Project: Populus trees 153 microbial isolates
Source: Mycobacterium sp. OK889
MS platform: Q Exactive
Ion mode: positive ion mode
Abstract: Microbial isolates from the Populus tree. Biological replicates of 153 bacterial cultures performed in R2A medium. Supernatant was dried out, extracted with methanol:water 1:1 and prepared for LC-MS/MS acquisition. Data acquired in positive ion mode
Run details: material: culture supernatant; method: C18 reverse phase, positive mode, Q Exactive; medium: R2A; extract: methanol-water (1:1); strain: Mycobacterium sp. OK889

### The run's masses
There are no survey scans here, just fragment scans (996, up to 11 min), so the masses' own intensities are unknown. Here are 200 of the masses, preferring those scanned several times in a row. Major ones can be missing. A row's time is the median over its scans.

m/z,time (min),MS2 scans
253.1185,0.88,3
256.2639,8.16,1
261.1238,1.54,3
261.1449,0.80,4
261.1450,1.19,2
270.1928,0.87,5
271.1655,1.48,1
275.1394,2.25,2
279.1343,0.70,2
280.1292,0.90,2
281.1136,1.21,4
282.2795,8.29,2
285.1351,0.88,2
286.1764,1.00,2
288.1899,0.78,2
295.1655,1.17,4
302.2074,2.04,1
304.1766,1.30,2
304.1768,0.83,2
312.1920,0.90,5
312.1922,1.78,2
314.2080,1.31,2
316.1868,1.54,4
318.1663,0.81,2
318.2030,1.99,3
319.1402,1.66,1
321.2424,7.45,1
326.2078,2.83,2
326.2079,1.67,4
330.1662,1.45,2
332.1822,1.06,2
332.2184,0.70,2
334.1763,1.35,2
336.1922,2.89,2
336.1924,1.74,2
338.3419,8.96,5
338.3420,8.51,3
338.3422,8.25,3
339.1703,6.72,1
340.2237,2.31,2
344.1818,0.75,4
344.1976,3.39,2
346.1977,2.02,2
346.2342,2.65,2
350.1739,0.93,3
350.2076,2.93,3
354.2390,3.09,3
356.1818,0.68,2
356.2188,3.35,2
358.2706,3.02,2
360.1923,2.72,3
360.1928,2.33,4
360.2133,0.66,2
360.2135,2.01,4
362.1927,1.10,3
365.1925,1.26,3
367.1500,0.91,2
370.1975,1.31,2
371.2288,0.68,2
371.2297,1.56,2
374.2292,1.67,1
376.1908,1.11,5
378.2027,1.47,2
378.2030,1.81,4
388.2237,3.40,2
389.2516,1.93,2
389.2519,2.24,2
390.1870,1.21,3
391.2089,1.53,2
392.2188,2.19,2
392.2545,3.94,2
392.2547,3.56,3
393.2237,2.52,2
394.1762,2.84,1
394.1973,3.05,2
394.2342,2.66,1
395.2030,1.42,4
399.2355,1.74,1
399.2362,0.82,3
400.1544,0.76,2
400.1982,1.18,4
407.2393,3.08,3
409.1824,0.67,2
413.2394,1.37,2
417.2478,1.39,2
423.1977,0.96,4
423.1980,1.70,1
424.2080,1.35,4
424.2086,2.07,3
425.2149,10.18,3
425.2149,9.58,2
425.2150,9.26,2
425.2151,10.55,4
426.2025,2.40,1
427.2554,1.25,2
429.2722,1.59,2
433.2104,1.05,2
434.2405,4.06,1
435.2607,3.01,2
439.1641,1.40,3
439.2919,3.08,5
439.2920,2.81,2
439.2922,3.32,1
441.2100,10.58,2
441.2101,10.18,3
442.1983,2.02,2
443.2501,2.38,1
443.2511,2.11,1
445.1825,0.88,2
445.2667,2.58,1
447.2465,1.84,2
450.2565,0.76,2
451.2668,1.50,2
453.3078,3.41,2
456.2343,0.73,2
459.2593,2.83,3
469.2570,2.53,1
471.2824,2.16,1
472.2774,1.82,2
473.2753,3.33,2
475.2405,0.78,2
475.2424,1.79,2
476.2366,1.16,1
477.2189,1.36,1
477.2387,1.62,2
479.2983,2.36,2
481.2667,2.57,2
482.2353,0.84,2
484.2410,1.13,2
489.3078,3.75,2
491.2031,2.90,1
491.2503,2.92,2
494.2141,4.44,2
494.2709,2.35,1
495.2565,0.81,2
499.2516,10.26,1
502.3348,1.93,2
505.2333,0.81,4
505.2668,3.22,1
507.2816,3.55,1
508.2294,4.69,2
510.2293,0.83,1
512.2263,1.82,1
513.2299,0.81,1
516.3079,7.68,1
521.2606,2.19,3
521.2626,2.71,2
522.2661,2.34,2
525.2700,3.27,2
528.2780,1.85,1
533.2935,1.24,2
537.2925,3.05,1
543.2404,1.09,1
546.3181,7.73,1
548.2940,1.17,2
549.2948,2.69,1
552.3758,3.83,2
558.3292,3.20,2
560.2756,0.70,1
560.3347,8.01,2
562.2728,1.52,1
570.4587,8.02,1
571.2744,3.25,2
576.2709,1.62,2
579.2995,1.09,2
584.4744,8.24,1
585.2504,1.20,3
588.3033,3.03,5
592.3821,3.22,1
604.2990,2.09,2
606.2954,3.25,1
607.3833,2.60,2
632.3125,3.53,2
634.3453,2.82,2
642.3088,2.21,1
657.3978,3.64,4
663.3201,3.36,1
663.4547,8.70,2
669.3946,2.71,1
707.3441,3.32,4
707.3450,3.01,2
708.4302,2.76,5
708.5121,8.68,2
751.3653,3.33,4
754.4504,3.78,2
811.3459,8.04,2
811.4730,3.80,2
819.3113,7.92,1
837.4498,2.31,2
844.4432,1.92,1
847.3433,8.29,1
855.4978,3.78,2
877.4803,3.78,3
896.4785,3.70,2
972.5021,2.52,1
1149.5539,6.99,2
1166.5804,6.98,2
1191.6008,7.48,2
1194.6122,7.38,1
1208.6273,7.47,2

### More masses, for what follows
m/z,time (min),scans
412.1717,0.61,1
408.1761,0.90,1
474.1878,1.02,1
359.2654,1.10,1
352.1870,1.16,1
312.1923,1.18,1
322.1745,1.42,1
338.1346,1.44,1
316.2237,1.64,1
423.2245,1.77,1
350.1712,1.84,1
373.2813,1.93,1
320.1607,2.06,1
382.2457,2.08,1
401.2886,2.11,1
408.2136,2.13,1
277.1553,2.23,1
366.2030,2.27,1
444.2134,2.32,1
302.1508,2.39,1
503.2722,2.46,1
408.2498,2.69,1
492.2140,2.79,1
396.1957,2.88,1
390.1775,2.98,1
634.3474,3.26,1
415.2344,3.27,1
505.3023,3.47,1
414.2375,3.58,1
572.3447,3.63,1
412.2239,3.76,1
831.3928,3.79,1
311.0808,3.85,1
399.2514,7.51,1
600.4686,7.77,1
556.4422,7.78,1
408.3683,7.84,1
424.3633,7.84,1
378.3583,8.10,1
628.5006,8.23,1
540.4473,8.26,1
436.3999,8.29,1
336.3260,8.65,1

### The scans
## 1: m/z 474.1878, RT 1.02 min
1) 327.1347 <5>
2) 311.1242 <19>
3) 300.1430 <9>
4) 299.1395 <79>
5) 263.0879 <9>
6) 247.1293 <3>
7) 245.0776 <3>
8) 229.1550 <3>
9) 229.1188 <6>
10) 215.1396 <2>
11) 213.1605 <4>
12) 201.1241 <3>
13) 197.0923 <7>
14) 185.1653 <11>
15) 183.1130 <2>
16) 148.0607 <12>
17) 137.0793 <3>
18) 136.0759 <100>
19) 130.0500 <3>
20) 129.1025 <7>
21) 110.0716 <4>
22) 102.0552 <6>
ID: [M+H]+ of C23H27N3O8; a weak lead is Tyr-Tyr-Glu, NC(Cc1ccc(O)cc1)C(=O)NC(Cc1ccc(O)cc1)C(=O)NC(CCC(=O)O)C(=O)O or something close to it. Estimated probability 0.53. Class: Polypeptides.
Annotated peaks: m/z 102.0552 C4H8NO2+ | m/z 148.0607 C5H10NO4+ | m/z 185.1653 C10H21N2O+ | m/z 197.0923 C9H13N2O3+ | m/z 229.1188 C10H17N2O4+ | m/z 263.0879 C9H15N2O7+ | m/z 299.1395 C17H19N2O3+ (loss of C6H9NO5) | m/z 311.1242 C14H19N2O6+ (loss of C9H9NO2) | m/z 327.1347 C18H19N2O4+ (loss of C5H9NO4)

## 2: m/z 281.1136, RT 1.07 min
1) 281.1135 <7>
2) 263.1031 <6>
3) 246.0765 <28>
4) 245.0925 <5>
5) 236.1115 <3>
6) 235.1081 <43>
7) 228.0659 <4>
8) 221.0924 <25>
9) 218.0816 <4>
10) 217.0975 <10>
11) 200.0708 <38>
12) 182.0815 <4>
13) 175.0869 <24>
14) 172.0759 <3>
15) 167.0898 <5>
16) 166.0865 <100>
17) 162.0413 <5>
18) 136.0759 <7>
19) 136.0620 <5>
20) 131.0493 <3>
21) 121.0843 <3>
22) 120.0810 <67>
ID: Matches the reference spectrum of Asp-Phe. Formula C13H16N2O5, ion [M+H]+, structure NC(CC(=O)O)C(O)=NC(Cc1ccccc1)C(=O)O. Class: Organic acids and derivatives / Carboxylic acids and derivatives.
Annotated peaks: m/z 131.0493 C9H7O+ (loss of C4H10N2O4) | m/z 166.0865 C9H12NO2+ (loss of C4H5NO3) | m/z 172.0759 C11H10NO+ (loss of C2H7NO4) | m/z 175.0869 C10H11N2O+ (loss of C3H6O4) | m/z 200.0708 C12H10NO2+ | m/z 217.0975 C12H13N2O2+ (loss of CH2O2 + H2O) | m/z 218.0816 C12H12NO3+ (loss of CH5NO2) | m/z 221.0924 C11H13N2O3+ (loss of C2H4O2) | m/z 228.0659 C13H10NO3+ (loss of 2 H2O + NH3) | m/z 235.1081 C12H15N2O3+ (loss of CH2O2) | m/z 245.0925 C13H13N2O3+ (loss of 2 H2O) | m/z 246.0765 C13H12NO4+ (loss of H2O + NH3) | m/z 263.1031 C13H15N2O4+ (loss of H2O) | m/z 281.1135 C13H17N2O5+ precursor

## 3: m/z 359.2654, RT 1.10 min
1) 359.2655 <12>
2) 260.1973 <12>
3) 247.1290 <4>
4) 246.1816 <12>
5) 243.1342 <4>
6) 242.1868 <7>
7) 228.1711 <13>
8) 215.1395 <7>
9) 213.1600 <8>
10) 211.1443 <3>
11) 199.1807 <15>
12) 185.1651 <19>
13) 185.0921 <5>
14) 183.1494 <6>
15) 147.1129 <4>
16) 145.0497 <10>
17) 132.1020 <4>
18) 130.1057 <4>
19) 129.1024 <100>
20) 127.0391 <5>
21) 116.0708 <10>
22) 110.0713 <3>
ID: [M+H]+ of C17H34N4O4; a weak lead is Ile-Lys-Val, CCC(C)C(N)C(=O)NC(CCCCN)C(=O)NC(C(=O)O)C(C)C or something close to it. Estimated probability 0.50. Class: Polypeptides.
Annotated peaks: m/z 116.0708 C5H10NO2+ | m/z 127.0391 C6H7O3+ | m/z 132.1020 C6H14NO2+ | m/z 145.0497 C6H9O4+ | m/z 147.1129 C6H15N2O2+ | m/z 183.1494 C10H19N2O+ (loss of C7H16N2O3) | m/z 185.0921 C8H13N2O3+ (loss of C9H22N2O) | m/z 185.1651 C10H21N2O+ (loss of C7H14N2O3) | m/z 199.1807 C11H23N2O+ (loss of C6H12N2O3) | m/z 213.1600 C11H21N2O2+ (loss of C6H14N2O2) | m/z 215.1395 C10H19N2O3+ (loss of C7H16N2O) | m/z 228.1711 C11H22N3O2+ (loss of C6H13NO2) | m/z 242.1868 C12H24N3O2+ (loss of C5H11NO2) | m/z 243.1342 C11H19N2O4+ (loss of C6H16N2) | m/z 246.1816 C11H24N3O3+ (loss of C6H11NO) | m/z 260.1973 C12H26N3O3+ (loss of C5H9NO) | m/z 359.2655 C17H35N4O4+ precursor

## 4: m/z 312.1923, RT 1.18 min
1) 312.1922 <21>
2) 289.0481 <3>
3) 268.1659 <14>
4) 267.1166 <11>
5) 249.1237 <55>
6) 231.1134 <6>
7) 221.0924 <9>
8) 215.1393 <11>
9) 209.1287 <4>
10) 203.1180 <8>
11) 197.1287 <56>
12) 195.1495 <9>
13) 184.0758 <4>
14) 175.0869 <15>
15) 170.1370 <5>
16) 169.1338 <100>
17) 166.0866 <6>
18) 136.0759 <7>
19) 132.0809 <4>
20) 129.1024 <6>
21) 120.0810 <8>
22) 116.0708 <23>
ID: [M+H]+ of C15H25N3O4; a weak lead is Pro-Val-Pro, CC(C)C(NC(=O)C1CCCN1)C(=O)N1CCCC1C(=O)O or something close to it. Estimated probability 0.51.
Annotated peaks: m/z 116.0708 C5H10NO2+ (loss of C10H16N2O2) | m/z 166.0866 C9H12NO2+ (loss of C6H14N2O2) | m/z 169.1338 C9H17N2O+ (loss of C6H9NO3) | m/z 184.0758 C12H10NO+ | m/z 195.1495 C11H19N2O+ (loss of C4H7NO3) | m/z 197.1287 C10H17N2O2+ (loss of C5H9NO2) | m/z 203.1180 C12H15N2O+ | m/z 215.1393 C10H19N2O3+ (loss of C5H7NO) | m/z 231.1134 C13H15N2O2+ | m/z 249.1237 C13H17N2O3+ | m/z 268.1659 C13H22N3O3+ (loss of C2H4O) | m/z 312.1922 C15H26N3O4+ precursor
Chance of each structure for C15H25N3O4 [M+H]+: 41% Pro-Val-Pro, CC(C)C(NC(=O)C1CCCN1)C(=O)N1CCCC1C(=O)O | 11% Val-pro-pro, CC(C)C(N)C(=O)N1CCCC1C(=O)N1CCCC1C(=O)O | 48% other

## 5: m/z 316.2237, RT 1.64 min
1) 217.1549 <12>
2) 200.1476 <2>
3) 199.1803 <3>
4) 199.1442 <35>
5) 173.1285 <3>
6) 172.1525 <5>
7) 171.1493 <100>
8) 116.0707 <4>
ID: [M+H]+ of C15H29N3O4; probably CC(C)C(N)C(=O)NC(C(=O)NC(C(=O)O)C(C)C)C(C)C or a near isomer. Estimated probability 0.71.
Annotated peaks: m/z 116.0707 C5H10NO2+ | m/z 171.1493 C9H19N2O+ (loss of C6H11NO3) | m/z 199.1442 C10H19N2O2+ (loss of C5H11NO2) | m/z 217.1549 C10H21N2O3+ (loss of C5H9NO)

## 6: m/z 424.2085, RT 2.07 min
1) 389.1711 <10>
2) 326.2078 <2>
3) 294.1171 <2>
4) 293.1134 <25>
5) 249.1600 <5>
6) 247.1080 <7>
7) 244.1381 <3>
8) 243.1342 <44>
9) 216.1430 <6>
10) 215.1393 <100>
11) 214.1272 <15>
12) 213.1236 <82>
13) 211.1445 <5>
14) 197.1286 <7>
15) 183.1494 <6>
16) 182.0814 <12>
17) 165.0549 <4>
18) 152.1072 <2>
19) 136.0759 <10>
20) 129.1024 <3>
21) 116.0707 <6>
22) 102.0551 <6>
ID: [M+H]+ of C20H29N3O7; a weak lead is Ile-Tyr-Glu, CCC(C)C(N)C(=O)NC(Cc1ccc(O)cc1)C(=O)NC(CCC(=O)O)C(=O)O or something close to it. Estimated probability 0.52.
Annotated peaks: m/z 102.0551 C4H8NO2+ | m/z 116.0707 C5H10NO2+ | m/z 165.0549 C9H9O3+ | m/z 182.0814 C9H12NO3+ | m/z 183.1494 C10H19N2O+ | m/z 197.1286 C10H17N2O2+ | m/z 211.1445 C11H19N2O2+ | m/z 213.1236 C10H17N2O3+ | m/z 215.1393 C10H19N2O3+ | m/z 243.1342 C11H19N2O4+ (loss of C9H11NO3) | m/z 247.1080 C13H15N2O3+ (loss of C7H15NO4) | m/z 249.1600 C14H21N2O2+ (loss of C6H9NO5) | m/z 293.1134 C14H17N2O5+ (loss of C6H13NO2) | m/z 389.1711 C20H25N2O6+ (loss of H2O + NH3)

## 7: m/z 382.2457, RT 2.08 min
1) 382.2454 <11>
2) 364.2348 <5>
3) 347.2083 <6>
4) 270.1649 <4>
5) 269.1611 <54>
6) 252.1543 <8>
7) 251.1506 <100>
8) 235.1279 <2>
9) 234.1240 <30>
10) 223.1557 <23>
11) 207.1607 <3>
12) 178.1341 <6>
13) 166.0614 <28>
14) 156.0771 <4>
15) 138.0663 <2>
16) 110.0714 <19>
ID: [M+H]+ of C18H31N5O4; a weak lead is CCC(C)C(N)C(=O)NC(Cc1cnc[nH]1)C(=O)NC(CC(C)C)C(=O)O or something close to it. Estimated probability 0.52. Class: Polypeptides.
Annotated peaks: m/z 110.0714 C5H8N3+ | m/z 166.0614 C7H8N3O2+ | m/z 178.1341 C10H16N3+ | m/z 223.1557 C11H19N4O+ (loss of C7H13NO3) | m/z 234.1240 C12H16N3O2+ (loss of C6H16N2O2) | m/z 251.1506 C12H19N4O2+ (loss of C6H13NO2) | m/z 269.1611 C12H21N4O3+ (loss of C6H11NO) | m/z 347.2083 C18H27N4O3+ (loss of H2O + NH3) | m/z 364.2348 C18H30N5O3+ (loss of H2O) | m/z 382.2454 C18H32N5O4+ precursor

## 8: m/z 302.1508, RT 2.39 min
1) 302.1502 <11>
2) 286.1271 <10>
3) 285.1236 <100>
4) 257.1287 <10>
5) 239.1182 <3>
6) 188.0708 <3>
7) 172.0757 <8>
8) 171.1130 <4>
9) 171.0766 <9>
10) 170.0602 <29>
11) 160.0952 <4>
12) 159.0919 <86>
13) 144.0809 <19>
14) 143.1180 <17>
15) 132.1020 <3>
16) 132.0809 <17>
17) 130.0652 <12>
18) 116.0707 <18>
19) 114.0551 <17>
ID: [M+H]+ of C16H19N3O3. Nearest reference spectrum trp-pro, c1(CC(N)C(=O)N2CCCC2C(=O)O)c[nH]c2ccccc12; the fit is partial, so an isomer is as likely. Belongs to Organic acids and derivatives > Carboxylic acids and derivatives.
Annotated peaks: m/z 132.0809 C9H10N+ (loss of C7H10N2O3) | m/z 144.0809 C10H10N+ (loss of C6H10N2O3) | m/z 159.0919 C10H11N2+ (loss of C6H9NO3) | m/z 170.0602 C11H8NO+ (loss of C5H12N2O2) | m/z 257.1287 C15H17N2O2+ (loss of CH3NO) | m/z 285.1236 C16H17N2O3+ (loss of NH3) | m/z 302.1502 C16H20N3O3+ precursor

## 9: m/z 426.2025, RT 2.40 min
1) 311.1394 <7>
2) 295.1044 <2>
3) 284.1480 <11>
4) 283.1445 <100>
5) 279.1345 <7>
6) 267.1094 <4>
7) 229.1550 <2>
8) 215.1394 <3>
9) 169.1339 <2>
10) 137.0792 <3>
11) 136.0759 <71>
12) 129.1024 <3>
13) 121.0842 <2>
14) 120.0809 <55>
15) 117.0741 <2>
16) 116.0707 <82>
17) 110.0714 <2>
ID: [M+H]+ of C23H27N3O5; probably Phe-Tyr-Pro, NC(Cc1ccccc1)C(=O)NC(Cc1ccc(O)cc1)C(=O)N1CCCC1C(=O)O or a near isomer. Estimated probability 0.74. Class: Carboxylic acids and derivatives.
Annotated peaks: m/z 116.0707 C5H10NO2+ | m/z 279.1345 C14H19N2O4+ (loss of C9H9NO) | m/z 283.1445 C17H19N2O2+ (loss of C6H9NO3) | m/z 311.1394 C18H19N2O3+ (loss of C5H9NO2)

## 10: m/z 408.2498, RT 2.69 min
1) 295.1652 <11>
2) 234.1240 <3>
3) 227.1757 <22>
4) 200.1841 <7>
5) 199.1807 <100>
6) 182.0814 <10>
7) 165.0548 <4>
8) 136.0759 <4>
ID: [M+H]+ of C21H33N3O5; a weak lead is Ile-Leu-Tyr, CCC(C)C(N)C(=O)NC(CC(C)C)C(=O)NC(Cc1ccc(O)cc1)C(=O)O or something close to it. Estimated probability 0.52. Class: Polypeptides.
Annotated peaks: m/z 182.0814 C9H12NO3+ | m/z 199.1807 C11H23N2O+ | m/z 227.1757 C12H23N2O2+ (loss of C9H11NO3) | m/z 295.1652 C15H23N2O4+ (loss of C6H11NO)

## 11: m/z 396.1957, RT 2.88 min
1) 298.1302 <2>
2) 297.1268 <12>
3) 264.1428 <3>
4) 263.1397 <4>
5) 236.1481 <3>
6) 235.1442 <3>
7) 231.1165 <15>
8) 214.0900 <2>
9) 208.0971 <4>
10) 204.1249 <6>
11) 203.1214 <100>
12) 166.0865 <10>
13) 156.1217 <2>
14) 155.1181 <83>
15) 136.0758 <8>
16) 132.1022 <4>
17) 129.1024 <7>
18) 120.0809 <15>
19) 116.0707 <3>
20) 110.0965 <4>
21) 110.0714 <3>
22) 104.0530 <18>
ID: [M+H]+ of C19H29N3O4S; probably Val-Met-Phe, CSCCC(NC(=O)C(N)C(C)C)C(=O)NC(Cc1ccccc1)C(=O)O or a near isomer. Estimated probability 0.72. Class: Polypeptides.
Annotated peaks: m/z 104.0530 C4H10NS+ | m/z 132.1022 C6H14NO2+ | m/z 155.1181 C8H15N2O+ | m/z 166.0865 C9H12NO2+ | m/z 203.1214 C9H19N2OS+ (loss of C10H11NO3) | m/z 297.1268 C14H21N2O3S+ (loss of C5H9NO)

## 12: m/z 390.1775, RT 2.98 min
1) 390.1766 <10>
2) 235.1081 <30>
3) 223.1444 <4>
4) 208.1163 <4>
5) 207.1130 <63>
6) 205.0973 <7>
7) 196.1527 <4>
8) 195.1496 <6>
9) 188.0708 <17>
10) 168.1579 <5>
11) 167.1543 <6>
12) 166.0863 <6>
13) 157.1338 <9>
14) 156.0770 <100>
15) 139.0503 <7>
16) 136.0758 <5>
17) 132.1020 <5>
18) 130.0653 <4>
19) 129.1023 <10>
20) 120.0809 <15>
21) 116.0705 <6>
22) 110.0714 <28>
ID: [M+H]+ of C18H23N5O5; a weak lead is NC(CO)C(=O)NC(Cc1ccccc1)C(=O)NC(Cc1cnc[nH]1)C(=O)O or something close to it. Estimated probability 0.51. Class: Polypeptides.
Annotated peaks: m/z 110.0714 C5H8N3+ | m/z 116.0705 C5H10NO2+ | m/z 130.0653 C9H8N+ | m/z 132.1020 C6H14NO2+ | m/z 139.0503 C6H7N2O2+ | m/z 156.0770 C6H10N3O2+ | m/z 157.1338 C8H17N2O+ | m/z 166.0863 C9H12NO2+ | m/z 167.1543 C10H19N2+ | m/z 188.0708 C11H10NO2+ | m/z 195.1496 C11H19N2O+ (loss of C7H5N3O4) | m/z 205.0973 C11H13N2O2+ (loss of C7H11N3O3) | m/z 207.1130 C11H15N2O2+ (loss of C7H9N3O3) | m/z 223.1444 C12H19N2O2+ (loss of C6H5N3O3) | m/z 235.1081 C12H15N2O3+ (loss of C6H9N3O2) | m/z 390.1766 C18H24N5O5+ precursor
Chance of each structure for C18H23N5O5 [M+H]+: 18% NC(CO)C(=O)NC(Cc1ccccc1)C(=O)NC(Cc1cnc[nH]1)C(=O)O | 82% other

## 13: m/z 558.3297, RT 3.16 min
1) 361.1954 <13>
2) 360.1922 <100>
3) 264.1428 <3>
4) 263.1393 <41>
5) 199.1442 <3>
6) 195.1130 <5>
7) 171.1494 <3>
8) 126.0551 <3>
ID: [M+H]+ of C29H43N5O6; probably CC(C)C(N)C(=O)NC(C(=O)N1CCCC1C(=O)N1CCCC1C(=O)NC(Cc1ccccc1)C(=O)O)C(C)C or a near isomer. Estimated probability 0.78. Class: Polypeptides.
Annotated peaks: m/z 195.1130 C10H15N2O2+ | m/z 263.1393 C14H19N2O3+ | m/z 360.1922 C19H26N3O4+ (loss of C10H18N2O2)

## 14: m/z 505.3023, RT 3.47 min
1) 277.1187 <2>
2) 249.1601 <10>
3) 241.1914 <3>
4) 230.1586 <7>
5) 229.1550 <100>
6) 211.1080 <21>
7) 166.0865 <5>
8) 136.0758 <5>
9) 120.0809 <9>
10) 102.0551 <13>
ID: [M+H]+ of C26H40N4O6; a weak lead is CCC(C)C(NC(=O)C1CCCN1C(=O)C(NC(=O)C(N)Cc1ccc(O)cc1)C(C)CC)C(=O)O or something close to it. Estimated probability 0.52.
Annotated peaks: m/z 102.0551 C4H8NO2+ | m/z 166.0865 C9H12NO2+ | m/z 211.1080 C10H15N2O3+ | m/z 229.1550 C11H21N2O3+ | m/z 249.1601 C14H21N2O2+

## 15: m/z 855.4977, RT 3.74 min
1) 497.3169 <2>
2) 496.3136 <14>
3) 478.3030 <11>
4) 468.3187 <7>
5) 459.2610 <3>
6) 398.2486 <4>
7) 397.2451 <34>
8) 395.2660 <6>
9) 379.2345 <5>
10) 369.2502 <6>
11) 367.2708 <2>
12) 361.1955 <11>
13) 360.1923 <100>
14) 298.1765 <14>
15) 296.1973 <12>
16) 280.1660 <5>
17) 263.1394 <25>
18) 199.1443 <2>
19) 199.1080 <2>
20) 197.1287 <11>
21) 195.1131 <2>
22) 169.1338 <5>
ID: [M+H]+ of C43H66N8O10; a weak lead is CC(C)C(NC(=O)C(NC(=O)C1CCCN1C(=O)C(N)C(C)O)C(C)C)C(=O)NC(C(=O)N1CCCC1C(=O)N1CCCC1C(=O)NC(Cc1ccccc1)C(=O)O)C(C)C or something close to it. Estimated probability 0.63. Class: Polypeptides.
Annotated peaks: m/z 169.1338 C9H17N2O+ | m/z 197.1287 C10H17N2O2+ | m/z 263.1394 C14H19N2O3+ | m/z 280.1660 C14H22N3O3+ | m/z 296.1973 C15H26N3O3+ | m/z 298.1765 C14H24N3O4+

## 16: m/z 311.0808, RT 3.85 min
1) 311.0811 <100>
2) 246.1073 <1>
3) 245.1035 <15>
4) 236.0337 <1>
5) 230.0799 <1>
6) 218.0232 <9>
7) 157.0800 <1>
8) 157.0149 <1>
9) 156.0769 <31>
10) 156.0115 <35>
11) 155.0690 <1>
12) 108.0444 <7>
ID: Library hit: Sulfadimethoxine; C12H14N4O4S; [M+H]+; COc1cc(NS(=O)(=O)c2ccc(N)cc2)nc(OC)n1. Belongs to Benzene and substituted derivatives.
Annotated peaks: m/z 108.0444 C6H6NO+ | m/z 156.0115 C6H6NO2S+ (loss of C6H9N3O2) | m/z 156.0769 C6H10N3O2+ (loss of C6H5NO2S) | m/z 218.0232 C6H8N3O4S+ (loss of C6H7N) | m/z 245.1035 C12H13N4O2+ (loss of H2O2S) | m/z 311.0811 C12H15N4O4S+ precursor

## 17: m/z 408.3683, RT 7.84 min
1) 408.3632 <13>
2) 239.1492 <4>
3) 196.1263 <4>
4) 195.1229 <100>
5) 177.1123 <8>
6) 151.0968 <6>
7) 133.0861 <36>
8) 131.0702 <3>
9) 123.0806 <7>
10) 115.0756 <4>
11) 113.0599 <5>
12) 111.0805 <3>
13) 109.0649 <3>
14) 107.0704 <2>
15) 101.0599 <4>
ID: [M+NH4]+ of C22H46O5; a weak lead is 2-[2-[2-(2-tetradecoxyethoxy)ethoxy]ethoxy]ethanol, CCCCCCCCCCCCCCOCCOCCOCCOCCO or something close to it. Estimated probability 0.52. Class: Organooxygen compounds.
Annotated peaks: m/z 113.0599 C6H9O2+ | m/z 123.0806 C8H11O+ | m/z 151.0968 C6H15O4+ | m/z 195.1229 C8H19O5+
Chance of each structure for C22H46O5 [M+NH4]+: 40% 2-[2-[2-(2-tetradecoxyethoxy)ethoxy]ethoxy]ethanol, CCCCCCCCCCCCCCOCCOCCOCCOCCO | 60% other

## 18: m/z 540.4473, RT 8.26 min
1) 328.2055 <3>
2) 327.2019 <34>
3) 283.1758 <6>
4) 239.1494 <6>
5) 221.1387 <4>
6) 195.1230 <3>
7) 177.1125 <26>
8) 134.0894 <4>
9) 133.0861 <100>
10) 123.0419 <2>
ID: [M+NH4]+ of C28H58O8; a weak lead is CCCCCCCCCCCCCCOCCOCCOCCOCCOCCOCCOCCO or something close to it. Estimated probability 0.51. Class: Organooxygen compounds.
Annotated peaks: m/z 239.1494 C10H23O6+ | m/z 283.1758 C12H27O7+ | m/z 327.2019 C14H31O8+

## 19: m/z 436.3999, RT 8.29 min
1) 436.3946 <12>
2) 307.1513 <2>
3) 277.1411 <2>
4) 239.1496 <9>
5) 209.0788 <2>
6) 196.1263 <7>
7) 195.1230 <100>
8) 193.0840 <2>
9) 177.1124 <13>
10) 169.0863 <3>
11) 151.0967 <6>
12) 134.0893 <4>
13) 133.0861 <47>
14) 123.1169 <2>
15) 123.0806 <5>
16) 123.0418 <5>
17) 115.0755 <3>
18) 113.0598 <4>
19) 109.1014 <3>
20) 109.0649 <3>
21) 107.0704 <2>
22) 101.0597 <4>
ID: [M+NH4]+ of C24H50O5; a weak lead is 2-[2-[2-(2-hexadecoxyethoxy)ethoxy]ethoxy]ethanol, CCCCCCCCCCCCCCCCOCCOCCOCCOCCO or something close to it. Estimated probability 0.68. Class: Organooxygen compounds.
Annotated peaks: m/z 123.0806 C8H11O+ | m/z 151.0967 C6H15O4+ | m/z 195.1230 C8H19O5+

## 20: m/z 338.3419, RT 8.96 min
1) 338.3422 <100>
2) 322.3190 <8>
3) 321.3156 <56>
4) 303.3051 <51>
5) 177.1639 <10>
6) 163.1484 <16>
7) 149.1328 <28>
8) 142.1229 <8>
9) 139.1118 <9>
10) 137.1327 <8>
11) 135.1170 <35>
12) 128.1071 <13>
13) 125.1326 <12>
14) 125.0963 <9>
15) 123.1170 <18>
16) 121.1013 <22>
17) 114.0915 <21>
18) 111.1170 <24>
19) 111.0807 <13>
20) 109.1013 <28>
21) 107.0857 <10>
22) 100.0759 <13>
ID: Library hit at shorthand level: FA 22:1 amide | C22H43NO | [M+H]+. The chain is known only by its carbons and double bonds. Class: fatty acid amide.
Annotated peaks: m/z 109.1013 C8H13+ | m/z 111.1170 C8H15+ | m/z 114.0915 C6H12NO+ | m/z 121.1013 C9H13+ | m/z 123.1170 C9H15+ | m/z 125.1326 C9H17+ | m/z 128.1071 C7H14NO+ | m/z 135.1170 C10H15+ | m/z 137.1327 C10H17+ | m/z 139.1118 C9H15O+ (loss of C13H29N) | m/z 142.1229 C8H16NO+ (loss of C14H28) | m/z 149.1328 C11H17+ | m/z 163.1484 C12H19+ | m/z 177.1639 C13H21+ | m/z 303.3051 C22H39+ (loss of H2O + NH3) | m/z 321.3156 C22H41O+ (loss of NH3) | m/z 338.3422 C22H44NO+ precursor

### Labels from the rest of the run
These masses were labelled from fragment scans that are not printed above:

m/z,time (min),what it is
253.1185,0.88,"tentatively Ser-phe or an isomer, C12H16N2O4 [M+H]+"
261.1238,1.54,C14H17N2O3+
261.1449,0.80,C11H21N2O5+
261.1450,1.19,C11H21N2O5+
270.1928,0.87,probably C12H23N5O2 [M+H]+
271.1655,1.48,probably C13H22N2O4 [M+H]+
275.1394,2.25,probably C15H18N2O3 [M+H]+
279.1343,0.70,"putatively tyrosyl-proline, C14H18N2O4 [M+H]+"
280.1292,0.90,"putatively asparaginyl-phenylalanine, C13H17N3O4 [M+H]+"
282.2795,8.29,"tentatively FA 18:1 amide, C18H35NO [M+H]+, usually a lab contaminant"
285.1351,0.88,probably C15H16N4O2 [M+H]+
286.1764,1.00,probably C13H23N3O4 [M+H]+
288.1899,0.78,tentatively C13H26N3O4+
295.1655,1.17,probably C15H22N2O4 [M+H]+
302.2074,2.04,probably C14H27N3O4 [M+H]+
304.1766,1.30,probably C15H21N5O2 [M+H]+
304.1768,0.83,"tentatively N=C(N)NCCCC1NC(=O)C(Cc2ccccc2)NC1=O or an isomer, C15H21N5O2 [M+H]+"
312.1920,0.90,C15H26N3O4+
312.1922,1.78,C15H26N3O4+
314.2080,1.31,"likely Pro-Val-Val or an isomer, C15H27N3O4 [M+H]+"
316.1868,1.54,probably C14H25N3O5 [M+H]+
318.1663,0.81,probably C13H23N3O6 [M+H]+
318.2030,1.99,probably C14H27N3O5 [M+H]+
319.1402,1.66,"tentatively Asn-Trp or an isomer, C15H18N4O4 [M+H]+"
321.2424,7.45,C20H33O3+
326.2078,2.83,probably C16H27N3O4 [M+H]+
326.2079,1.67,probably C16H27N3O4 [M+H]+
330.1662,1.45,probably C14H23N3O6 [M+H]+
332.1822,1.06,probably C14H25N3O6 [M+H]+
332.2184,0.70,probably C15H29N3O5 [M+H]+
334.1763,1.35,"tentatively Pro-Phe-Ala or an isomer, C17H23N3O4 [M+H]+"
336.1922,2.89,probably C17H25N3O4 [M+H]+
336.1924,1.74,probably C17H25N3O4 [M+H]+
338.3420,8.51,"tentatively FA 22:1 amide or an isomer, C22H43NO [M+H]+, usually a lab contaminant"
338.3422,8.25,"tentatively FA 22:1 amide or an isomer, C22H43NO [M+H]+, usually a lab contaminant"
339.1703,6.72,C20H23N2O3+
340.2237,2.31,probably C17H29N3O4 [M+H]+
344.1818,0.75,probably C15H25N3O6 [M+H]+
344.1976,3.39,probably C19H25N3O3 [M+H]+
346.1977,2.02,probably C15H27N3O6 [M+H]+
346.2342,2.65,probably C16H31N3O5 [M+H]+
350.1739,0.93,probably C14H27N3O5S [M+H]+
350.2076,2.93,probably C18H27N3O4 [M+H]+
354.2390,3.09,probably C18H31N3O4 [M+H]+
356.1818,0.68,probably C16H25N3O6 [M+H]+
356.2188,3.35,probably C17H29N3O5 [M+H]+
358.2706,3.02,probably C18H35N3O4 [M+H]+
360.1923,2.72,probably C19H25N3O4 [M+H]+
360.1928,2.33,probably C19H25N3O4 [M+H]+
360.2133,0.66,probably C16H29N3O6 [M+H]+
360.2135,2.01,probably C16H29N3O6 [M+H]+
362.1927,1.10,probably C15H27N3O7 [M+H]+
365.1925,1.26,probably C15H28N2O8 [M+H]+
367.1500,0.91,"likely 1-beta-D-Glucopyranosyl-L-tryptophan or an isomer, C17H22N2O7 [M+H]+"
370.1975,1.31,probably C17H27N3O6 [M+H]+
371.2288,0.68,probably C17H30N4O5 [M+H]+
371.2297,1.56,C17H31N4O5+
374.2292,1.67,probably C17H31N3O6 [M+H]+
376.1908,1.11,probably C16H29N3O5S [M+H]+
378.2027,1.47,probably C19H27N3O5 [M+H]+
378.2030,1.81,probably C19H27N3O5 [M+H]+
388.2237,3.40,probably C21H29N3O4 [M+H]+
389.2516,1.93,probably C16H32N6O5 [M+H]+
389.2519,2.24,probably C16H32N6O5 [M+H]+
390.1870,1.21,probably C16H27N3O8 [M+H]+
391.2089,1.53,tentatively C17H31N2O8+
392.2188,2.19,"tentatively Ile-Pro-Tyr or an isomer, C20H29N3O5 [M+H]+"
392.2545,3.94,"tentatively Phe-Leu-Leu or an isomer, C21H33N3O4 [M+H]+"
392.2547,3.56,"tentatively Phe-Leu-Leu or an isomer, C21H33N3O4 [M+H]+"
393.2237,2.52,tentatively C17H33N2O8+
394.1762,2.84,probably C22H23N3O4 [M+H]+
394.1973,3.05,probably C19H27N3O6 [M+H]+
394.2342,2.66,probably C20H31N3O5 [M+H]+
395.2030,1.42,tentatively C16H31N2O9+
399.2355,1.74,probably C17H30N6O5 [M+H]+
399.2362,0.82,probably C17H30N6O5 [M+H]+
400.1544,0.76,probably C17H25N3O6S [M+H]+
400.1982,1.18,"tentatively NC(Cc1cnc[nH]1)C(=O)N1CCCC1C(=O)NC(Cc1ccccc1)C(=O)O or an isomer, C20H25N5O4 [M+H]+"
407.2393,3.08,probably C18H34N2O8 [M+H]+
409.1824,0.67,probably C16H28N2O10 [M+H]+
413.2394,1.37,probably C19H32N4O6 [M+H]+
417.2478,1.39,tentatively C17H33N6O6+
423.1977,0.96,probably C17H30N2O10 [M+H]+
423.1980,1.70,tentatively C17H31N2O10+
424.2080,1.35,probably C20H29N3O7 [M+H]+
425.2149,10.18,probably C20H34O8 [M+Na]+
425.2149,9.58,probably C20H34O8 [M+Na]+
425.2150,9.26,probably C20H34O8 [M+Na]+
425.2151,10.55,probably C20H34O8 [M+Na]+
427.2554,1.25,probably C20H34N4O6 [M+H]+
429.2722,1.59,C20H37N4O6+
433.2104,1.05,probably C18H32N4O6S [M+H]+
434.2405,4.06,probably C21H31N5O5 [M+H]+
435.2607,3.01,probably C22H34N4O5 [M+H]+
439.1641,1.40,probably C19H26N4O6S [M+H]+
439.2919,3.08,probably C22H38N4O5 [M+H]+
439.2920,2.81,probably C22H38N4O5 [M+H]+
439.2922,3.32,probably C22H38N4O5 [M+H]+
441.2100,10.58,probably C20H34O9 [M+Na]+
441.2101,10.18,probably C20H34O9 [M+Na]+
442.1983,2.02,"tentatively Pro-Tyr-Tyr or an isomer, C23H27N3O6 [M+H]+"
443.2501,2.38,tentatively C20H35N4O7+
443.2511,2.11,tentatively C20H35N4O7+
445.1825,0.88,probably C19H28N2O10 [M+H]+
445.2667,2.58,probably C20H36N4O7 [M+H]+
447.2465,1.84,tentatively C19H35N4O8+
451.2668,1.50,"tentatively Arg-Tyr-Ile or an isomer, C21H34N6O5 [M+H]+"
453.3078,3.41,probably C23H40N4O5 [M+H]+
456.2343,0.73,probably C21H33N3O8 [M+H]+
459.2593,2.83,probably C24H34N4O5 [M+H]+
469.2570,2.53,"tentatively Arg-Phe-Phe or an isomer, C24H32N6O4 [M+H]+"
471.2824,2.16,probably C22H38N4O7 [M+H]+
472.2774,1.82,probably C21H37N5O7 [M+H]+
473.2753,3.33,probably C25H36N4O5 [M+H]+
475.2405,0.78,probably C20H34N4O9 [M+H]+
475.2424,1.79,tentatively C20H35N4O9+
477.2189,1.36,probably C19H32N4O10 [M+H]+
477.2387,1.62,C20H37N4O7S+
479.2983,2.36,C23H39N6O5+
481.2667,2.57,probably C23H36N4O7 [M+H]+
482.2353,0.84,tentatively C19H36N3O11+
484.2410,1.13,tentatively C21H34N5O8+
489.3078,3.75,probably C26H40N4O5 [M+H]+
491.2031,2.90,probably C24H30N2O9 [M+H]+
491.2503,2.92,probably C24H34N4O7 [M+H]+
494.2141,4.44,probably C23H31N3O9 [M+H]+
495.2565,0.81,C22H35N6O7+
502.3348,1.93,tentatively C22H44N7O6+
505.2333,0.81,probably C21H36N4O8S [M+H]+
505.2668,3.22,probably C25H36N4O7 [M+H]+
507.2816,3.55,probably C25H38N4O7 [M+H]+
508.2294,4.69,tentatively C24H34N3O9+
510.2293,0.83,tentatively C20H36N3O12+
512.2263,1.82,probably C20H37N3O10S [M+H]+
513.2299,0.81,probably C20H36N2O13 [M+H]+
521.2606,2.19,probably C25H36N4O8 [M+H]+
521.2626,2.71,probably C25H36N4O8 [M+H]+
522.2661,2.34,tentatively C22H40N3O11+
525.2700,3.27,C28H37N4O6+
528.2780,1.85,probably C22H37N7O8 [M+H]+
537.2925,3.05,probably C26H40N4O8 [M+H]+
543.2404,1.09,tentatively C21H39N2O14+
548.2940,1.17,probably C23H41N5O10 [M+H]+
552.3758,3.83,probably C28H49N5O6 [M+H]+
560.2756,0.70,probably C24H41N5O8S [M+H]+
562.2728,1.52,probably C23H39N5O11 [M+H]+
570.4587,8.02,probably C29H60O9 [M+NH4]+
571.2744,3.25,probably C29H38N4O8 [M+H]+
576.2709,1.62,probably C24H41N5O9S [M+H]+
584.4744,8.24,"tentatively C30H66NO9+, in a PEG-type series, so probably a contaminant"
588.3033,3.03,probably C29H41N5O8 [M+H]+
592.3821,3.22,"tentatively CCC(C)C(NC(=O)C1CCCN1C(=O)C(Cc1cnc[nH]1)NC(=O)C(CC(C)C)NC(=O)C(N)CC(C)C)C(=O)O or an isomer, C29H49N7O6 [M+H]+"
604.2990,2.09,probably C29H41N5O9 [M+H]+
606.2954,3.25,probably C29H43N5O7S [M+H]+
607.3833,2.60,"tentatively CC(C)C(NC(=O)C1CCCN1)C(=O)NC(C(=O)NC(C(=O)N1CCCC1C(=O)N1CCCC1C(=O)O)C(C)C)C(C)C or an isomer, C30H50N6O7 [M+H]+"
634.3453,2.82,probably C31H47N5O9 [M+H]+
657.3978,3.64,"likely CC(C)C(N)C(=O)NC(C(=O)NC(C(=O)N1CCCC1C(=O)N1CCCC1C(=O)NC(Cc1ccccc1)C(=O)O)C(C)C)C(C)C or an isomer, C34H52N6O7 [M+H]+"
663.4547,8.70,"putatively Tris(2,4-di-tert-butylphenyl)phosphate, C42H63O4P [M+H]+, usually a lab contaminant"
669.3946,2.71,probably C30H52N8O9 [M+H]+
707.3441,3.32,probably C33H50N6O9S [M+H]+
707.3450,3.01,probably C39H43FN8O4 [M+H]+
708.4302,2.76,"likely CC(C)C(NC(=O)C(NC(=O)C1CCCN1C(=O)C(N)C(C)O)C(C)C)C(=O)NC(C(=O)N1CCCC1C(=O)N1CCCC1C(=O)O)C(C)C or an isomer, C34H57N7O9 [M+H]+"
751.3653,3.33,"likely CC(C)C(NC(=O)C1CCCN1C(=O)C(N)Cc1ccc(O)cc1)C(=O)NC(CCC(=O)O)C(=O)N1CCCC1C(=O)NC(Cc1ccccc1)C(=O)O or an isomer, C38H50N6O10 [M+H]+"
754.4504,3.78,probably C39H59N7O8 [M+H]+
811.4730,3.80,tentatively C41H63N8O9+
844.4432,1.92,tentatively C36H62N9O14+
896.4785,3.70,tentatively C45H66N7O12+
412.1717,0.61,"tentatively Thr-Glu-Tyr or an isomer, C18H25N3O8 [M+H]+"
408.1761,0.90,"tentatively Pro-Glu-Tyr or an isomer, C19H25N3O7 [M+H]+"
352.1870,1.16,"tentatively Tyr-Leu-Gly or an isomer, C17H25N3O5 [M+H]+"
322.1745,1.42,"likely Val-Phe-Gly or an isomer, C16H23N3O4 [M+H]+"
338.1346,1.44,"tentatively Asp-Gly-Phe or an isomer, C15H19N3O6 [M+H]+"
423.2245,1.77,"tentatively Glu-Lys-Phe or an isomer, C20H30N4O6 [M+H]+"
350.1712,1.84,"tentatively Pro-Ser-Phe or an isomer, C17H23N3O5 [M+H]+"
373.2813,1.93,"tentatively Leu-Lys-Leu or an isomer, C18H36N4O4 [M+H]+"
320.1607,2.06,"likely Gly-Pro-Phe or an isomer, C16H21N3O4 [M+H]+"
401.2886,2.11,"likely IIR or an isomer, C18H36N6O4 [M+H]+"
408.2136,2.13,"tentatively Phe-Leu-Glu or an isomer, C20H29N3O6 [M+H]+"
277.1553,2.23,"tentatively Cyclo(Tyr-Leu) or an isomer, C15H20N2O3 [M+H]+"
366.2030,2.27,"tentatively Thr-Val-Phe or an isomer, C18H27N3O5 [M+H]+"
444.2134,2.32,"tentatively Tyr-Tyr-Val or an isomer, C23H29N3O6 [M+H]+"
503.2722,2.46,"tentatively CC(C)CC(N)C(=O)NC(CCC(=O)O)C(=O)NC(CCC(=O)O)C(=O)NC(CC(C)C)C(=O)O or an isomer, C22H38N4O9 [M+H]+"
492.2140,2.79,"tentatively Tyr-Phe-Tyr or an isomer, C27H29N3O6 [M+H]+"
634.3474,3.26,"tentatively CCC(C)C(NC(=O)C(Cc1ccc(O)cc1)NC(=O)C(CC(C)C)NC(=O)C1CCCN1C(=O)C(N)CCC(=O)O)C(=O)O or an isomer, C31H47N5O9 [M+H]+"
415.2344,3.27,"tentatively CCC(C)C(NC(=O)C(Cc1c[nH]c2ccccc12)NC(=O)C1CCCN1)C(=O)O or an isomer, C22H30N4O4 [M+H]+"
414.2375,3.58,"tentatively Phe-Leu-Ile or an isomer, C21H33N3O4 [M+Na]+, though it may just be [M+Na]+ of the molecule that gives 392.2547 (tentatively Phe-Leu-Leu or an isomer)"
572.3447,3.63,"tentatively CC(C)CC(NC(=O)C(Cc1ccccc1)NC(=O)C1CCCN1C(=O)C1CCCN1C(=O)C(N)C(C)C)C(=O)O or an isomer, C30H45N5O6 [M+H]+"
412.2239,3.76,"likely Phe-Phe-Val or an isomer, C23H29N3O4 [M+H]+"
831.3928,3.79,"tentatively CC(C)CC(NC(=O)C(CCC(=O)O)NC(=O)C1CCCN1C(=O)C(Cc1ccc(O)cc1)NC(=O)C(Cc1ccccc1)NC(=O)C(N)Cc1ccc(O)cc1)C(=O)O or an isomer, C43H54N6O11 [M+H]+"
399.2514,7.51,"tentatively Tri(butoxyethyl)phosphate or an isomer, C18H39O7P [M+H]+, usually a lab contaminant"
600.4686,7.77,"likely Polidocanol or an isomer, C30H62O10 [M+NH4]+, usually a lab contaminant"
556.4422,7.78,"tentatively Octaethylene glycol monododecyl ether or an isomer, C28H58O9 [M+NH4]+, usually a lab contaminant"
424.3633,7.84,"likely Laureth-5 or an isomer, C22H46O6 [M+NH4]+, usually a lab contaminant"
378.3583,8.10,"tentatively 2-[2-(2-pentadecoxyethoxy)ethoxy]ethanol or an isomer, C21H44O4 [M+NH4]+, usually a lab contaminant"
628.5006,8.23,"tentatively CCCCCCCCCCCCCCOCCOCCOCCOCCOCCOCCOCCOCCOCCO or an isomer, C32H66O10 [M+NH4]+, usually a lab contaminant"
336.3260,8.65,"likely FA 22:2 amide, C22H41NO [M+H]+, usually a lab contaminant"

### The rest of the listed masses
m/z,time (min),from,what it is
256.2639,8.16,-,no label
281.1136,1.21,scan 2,"putatively Asp-Phe, C13H16N2O5 [M+H]+"
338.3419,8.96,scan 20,"putatively FA 22:1 amide, C22H43NO [M+H]+, usually a lab contaminant"
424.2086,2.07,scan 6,"tentatively Ile-Tyr-Glu or an isomer, C20H29N3O7 [M+H]+"
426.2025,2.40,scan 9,"likely Phe-Tyr-Pro or an isomer, C23H27N3O5 [M+H]+"
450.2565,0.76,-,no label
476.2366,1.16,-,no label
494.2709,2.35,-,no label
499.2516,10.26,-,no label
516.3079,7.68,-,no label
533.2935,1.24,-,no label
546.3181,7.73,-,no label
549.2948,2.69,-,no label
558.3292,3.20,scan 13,"likely CC(C)C(N)C(=O)NC(C(=O)N1CCCC1C(=O)N1CCCC1C(=O)NC(Cc1ccccc1)C(=O)O)C(C)C or an isomer, C29H43N5O6 [M+H]+"
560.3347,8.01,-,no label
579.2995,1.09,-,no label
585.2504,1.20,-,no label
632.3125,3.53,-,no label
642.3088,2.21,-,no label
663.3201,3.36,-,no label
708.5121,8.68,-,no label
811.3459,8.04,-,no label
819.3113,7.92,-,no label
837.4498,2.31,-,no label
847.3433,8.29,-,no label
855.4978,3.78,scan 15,"tentatively CC(C)C(NC(=O)C(NC(=O)C1CCCN1C(=O)C(N)C(C)O)C(C)C)C(=O)NC(C(=O)N1CCCC1C(=O)N1CCCC1C(=O)NC(Cc1ccccc1)C(=O)O)C(C)C or an isomer, C43H66N8O10 [M+H]+"
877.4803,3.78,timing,probably [M+Na]+ of the molecule that gives 855.4978 (C43H66N8O10)
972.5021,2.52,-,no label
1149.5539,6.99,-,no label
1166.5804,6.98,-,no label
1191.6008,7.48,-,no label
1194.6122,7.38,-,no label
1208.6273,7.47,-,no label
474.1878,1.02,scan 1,"tentatively Tyr-Tyr-Glu or an isomer, C23H27N3O8 [M+H]+"
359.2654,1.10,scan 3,"tentatively Ile-Lys-Val or an isomer, C17H34N4O4 [M+H]+"
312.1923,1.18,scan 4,"tentatively Pro-Val-Pro or an isomer, C15H25N3O4 [M+H]+"
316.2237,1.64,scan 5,"likely CC(C)C(N)C(=O)NC(C(=O)NC(C(=O)O)C(C)C)C(C)C or an isomer, C15H29N3O4 [M+H]+"
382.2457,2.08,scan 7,"tentatively CCC(C)C(N)C(=O)NC(Cc1cnc[nH]1)C(=O)NC(CC(C)C)C(=O)O or an isomer, C18H31N5O4 [M+H]+"
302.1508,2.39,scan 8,"tentatively trp-pro or an isomer, C16H19N3O3 [M+H]+"
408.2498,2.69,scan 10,"tentatively Ile-Leu-Tyr or an isomer, C21H33N3O5 [M+H]+"
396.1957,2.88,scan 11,"likely Val-Met-Phe or an isomer, C19H29N3O4S [M+H]+"
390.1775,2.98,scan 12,"tentatively NC(CO)C(=O)NC(Cc1ccccc1)C(=O)NC(Cc1cnc[nH]1)C(=O)O or an isomer, C18H23N5O5 [M+H]+"
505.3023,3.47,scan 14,"tentatively CCC(C)C(NC(=O)C1CCCN1C(=O)C(NC(=O)C(N)Cc1ccc(O)cc1)C(C)CC)C(=O)O or an isomer, C26H40N4O6 [M+H]+"
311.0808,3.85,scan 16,"putatively Sulfadimethoxine, C12H14N4O4S [M+H]+, often an added standard"
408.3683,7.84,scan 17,"tentatively 2-[2-[2-(2-tetradecoxyethoxy)ethoxy]ethoxy]ethanol or an isomer, C22H46O5 [M+NH4]+, usually a lab contaminant"
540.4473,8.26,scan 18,"tentatively CCCCCCCCCCCCCCOCCOCCOCCOCCOCCOCCOCCO or an isomer, C28H58O8 [M+NH4]+, usually a lab contaminant"
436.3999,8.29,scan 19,"tentatively 2-[2-[2-(2-hexadecoxyethoxy)ethoxy]ethoxy]ethanol or an isomer, C24H50O5 [M+NH4]+, usually a lab contaminant"

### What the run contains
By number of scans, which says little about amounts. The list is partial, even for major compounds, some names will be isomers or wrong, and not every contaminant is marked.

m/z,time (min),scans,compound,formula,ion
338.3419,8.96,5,"putatively FA 22:1 amide, usually a lab contaminant",C22H43NO,[M+H]+
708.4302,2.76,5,likely CC(C)C(NC(=O)C(NC(=O)C1CCCN1C(=O)C(N)C(C)O)C(C)C)C(=O)NC(C(=O)N1CCCC1C(=O)N1CCCC1C(=O)O)C(C)C or an isomer,C34H57N7O9,[M+H]+
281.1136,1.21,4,putatively Asp-Phe,C13H16N2O5,[M+H]+
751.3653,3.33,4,likely CC(C)C(NC(=O)C1CCCN1C(=O)C(N)Cc1ccc(O)cc1)C(=O)NC(CCC(=O)O)C(=O)N1CCCC1C(=O)NC(Cc1ccccc1)C(=O)O or an isomer,C38H50N6O10,[M+H]+
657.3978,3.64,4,likely CC(C)C(N)C(=O)NC(C(=O)NC(C(=O)N1CCCC1C(=O)N1CCCC1C(=O)NC(Cc1ccccc1)C(=O)O)C(C)C)C(C)C or an isomer,C34H52N6O7,[M+H]+
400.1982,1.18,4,tentatively NC(Cc1cnc[nH]1)C(=O)N1CCCC1C(=O)NC(Cc1ccccc1)C(=O)O or an isomer,C20H25N5O4,[M+H]+
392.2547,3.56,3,tentatively Phe-Leu-Leu or an isomer,C21H33N3O4,[M+H]+
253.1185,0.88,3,tentatively Ser-phe or an isomer,C12H16N2O4,[M+H]+
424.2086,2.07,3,tentatively Ile-Tyr-Glu or an isomer,C20H29N3O7,[M+H]+
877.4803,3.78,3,tentatively CC(C)C(NC(=O)C(NC(=O)C1CCCN1C(=O)C(N)C(C)O)C(C)C)C(=O)NC(C(=O)N1CCCC1C(=O)N1CCCC1C(=O)NC(Cc1ccccc1)C(=O)O)C(C)C or an isomer,C43H66N8O10,probably [M+Na]+
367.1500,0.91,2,likely 1-beta-D-Glucopyranosyl-L-tryptophan or an isomer,C17H22N2O7,[M+H]+
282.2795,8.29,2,"tentatively FA 18:1 amide, usually a lab contaminant",C18H35NO,[M+H]+
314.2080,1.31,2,likely Pro-Val-Val or an isomer,C15H27N3O4,[M+H]+
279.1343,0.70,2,putatively tyrosyl-proline,C14H18N2O4,[M+H]+
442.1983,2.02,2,tentatively Pro-Tyr-Tyr or an isomer,C23H27N3O6,[M+H]+
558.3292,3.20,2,likely CC(C)C(N)C(=O)NC(C(=O)N1CCCC1C(=O)N1CCCC1C(=O)NC(Cc1ccccc1)C(=O)O)C(C)C or an isomer,C29H43N5O6,[M+H]+
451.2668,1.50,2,tentatively Arg-Tyr-Ile or an isomer,C21H34N6O5,[M+H]+
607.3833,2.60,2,tentatively CC(C)C(NC(=O)C1CCCN1)C(=O)NC(C(=O)NC(C(=O)N1CCCC1C(=O)N1CCCC1C(=O)O)C(C)C)C(C)C or an isomer,C30H50N6O7,[M+H]+
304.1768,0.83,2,tentatively N=C(N)NCCCC1NC(=O)C(Cc2ccccc2)NC1=O or an isomer,C15H21N5O2,[M+H]+
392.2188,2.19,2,tentatively Ile-Pro-Tyr or an isomer,C20H29N3O5,[M+H]+
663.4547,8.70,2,"putatively Tris(2,4-di-tert-butylphenyl)phosphate, usually a lab contaminant",C42H63O4P,[M+H]+
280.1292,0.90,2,putatively asparaginyl-phenylalanine,C13H17N3O4,[M+H]+
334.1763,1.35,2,tentatively Pro-Phe-Ala or an isomer,C17H23N3O4,[M+H]+
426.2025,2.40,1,likely Phe-Tyr-Pro or an isomer,C23H27N3O5,[M+H]+
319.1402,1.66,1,tentatively Asn-Trp or an isomer,C15H18N4O4,[M+H]+
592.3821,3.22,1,tentatively CCC(C)C(NC(=O)C1CCCN1C(=O)C(Cc1cnc[nH]1)NC(=O)C(CC(C)C)NC(=O)C(N)CC(C)C)C(=O)O or an isomer,C29H49N7O6,[M+H]+
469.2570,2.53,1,tentatively Arg-Phe-Phe or an isomer,C24H32N6O4,[M+H]+
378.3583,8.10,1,"tentatively 2-[2-(2-pentadecoxyethoxy)ethoxy]ethanol or an isomer, usually a lab contaminant",C21H44O4,[M+NH4]+
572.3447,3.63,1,tentatively CC(C)CC(NC(=O)C(Cc1ccccc1)NC(=O)C1CCCN1C(=O)C1CCCN1C(=O)C(N)C(C)C)C(=O)O or an isomer,C30H45N5O6,[M+H]+
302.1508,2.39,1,tentatively trp-pro or an isomer,C16H19N3O3,[M+H]+
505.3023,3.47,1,tentatively CCC(C)C(NC(=O)C1CCCN1C(=O)C(NC(=O)C(N)Cc1ccc(O)cc1)C(C)CC)C(=O)O or an isomer,C26H40N4O6,[M+H]+
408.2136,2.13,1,tentatively Phe-Leu-Glu or an isomer,C20H29N3O6,[M+H]+
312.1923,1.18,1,tentatively Pro-Val-Pro or an isomer,C15H25N3O4,[M+H]+
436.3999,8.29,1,"tentatively 2-[2-[2-(2-hexadecoxyethoxy)ethoxy]ethoxy]ethanol or an isomer, usually a lab contaminant",C24H50O5,[M+NH4]+
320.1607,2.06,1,likely Gly-Pro-Phe or an isomer,C16H21N3O4,[M+H]+
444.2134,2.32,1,tentatively Tyr-Tyr-Val or an isomer,C23H29N3O6,[M+H]+
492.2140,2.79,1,tentatively Tyr-Phe-Tyr or an isomer,C27H29N3O6,[M+H]+
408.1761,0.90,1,tentatively Pro-Glu-Tyr or an isomer,C19H25N3O7,[M+H]+
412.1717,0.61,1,tentatively Thr-Glu-Tyr or an isomer,C18H25N3O8,[M+H]+
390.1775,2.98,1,tentatively NC(CO)C(=O)NC(Cc1ccccc1)C(=O)NC(Cc1cnc[nH]1)C(=O)O or an isomer,C18H23N5O5,[M+H]+
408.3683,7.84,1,"tentatively 2-[2-[2-(2-tetradecoxyethoxy)ethoxy]ethoxy]ethanol or an isomer, usually a lab contaminant",C22H46O5,[M+NH4]+
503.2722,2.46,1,tentatively CC(C)CC(N)C(=O)NC(CCC(=O)O)C(=O)NC(CCC(=O)O)C(=O)NC(CC(C)C)C(=O)O or an isomer,C22H38N4O9,[M+H]+
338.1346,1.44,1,tentatively Asp-Gly-Phe or an isomer,C15H19N3O6,[M+H]+
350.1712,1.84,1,tentatively Pro-Ser-Phe or an isomer,C17H23N3O5,[M+H]+
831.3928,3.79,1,tentatively CC(C)CC(NC(=O)C(CCC(=O)O)NC(=O)C1CCCN1C(=O)C(Cc1ccc(O)cc1)NC(=O)C(Cc1ccccc1)NC(=O)C(N)Cc1ccc(O)cc1)C(=O)O or an isomer,C43H54N6O11,[M+H]+
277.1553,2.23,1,tentatively Cyclo(Tyr-Leu) or an isomer,C15H20N2O3,[M+H]+
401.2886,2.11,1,likely IIR or an isomer,C18H36N6O4,[M+H]+
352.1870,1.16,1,tentatively Tyr-Leu-Gly or an isomer,C17H25N3O5,[M+H]+
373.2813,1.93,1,tentatively Leu-Lys-Leu or an isomer,C18H36N4O4,[M+H]+
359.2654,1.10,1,tentatively Ile-Lys-Val or an isomer,C17H34N4O4,[M+H]+
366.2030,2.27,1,tentatively Thr-Val-Phe or an isomer,C18H27N3O5,[M+H]+
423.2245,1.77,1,tentatively Glu-Lys-Phe or an isomer,C20H30N4O6,[M+H]+
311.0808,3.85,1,"putatively Sulfadimethoxine, often an added standard",C12H14N4O4S,[M+H]+
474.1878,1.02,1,tentatively Tyr-Tyr-Glu or an isomer,C23H27N3O8,[M+H]+
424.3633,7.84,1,"likely Laureth-5 or an isomer, usually a lab contaminant",C22H46O6,[M+NH4]+
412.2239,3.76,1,likely Phe-Phe-Val or an isomer,C23H29N3O4,[M+H]+
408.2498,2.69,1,tentatively Ile-Leu-Tyr or an isomer,C21H33N3O5,[M+H]+
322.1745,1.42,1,likely Val-Phe-Gly or an isomer,C16H23N3O4,[M+H]+
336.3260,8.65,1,"likely FA 22:2 amide, usually a lab contaminant",C22H41NO,[M+H]+
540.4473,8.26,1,"tentatively CCCCCCCCCCCCCCOCCOCCOCCOCCOCCOCCOCCO or an isomer, usually a lab contaminant",C28H58O8,[M+NH4]+
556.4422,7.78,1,"tentatively Octaethylene glycol monododecyl ether or an isomer, usually a lab contaminant",C28H58O9,[M+NH4]+
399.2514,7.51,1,"tentatively Tri(butoxyethyl)phosphate or an isomer, usually a lab contaminant",C18H39O7P,[M+H]+
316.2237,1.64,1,likely CC(C)C(N)C(=O)NC(C(=O)NC(C(=O)O)C(C)C)C(C)C or an isomer,C15H29N3O4,[M+H]+
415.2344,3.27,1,tentatively CCC(C)C(NC(=O)C(Cc1c[nH]c2ccccc12)NC(=O)C1CCCN1)C(=O)O or an isomer,C22H30N4O4,[M+H]+
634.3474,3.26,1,tentatively CCC(C)C(NC(=O)C(Cc1ccc(O)cc1)NC(=O)C(CC(C)C)NC(=O)C1CCCN1C(=O)C(N)CCC(=O)O)C(=O)O or an isomer,C31H47N5O9,[M+H]+
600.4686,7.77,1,"likely Polidocanol or an isomer, usually a lab contaminant",C30H62O10,[M+NH4]+
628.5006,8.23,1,"tentatively CCCCCCCCCCCCCCOCCOCCOCCOCCOCCOCCOCCOCCOCCO or an isomer, usually a lab contaminant",C32H66O10,[M+NH4]+
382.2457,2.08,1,tentatively CCC(C)C(N)C(=O)NC(Cc1cnc[nH]1)C(=O)NC(CC(C)C)C(=O)O or an isomer,C18H31N5O4,[M+H]+
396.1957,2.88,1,likely Val-Met-Phe or an isomer,C19H29N3O4S,[M+H]+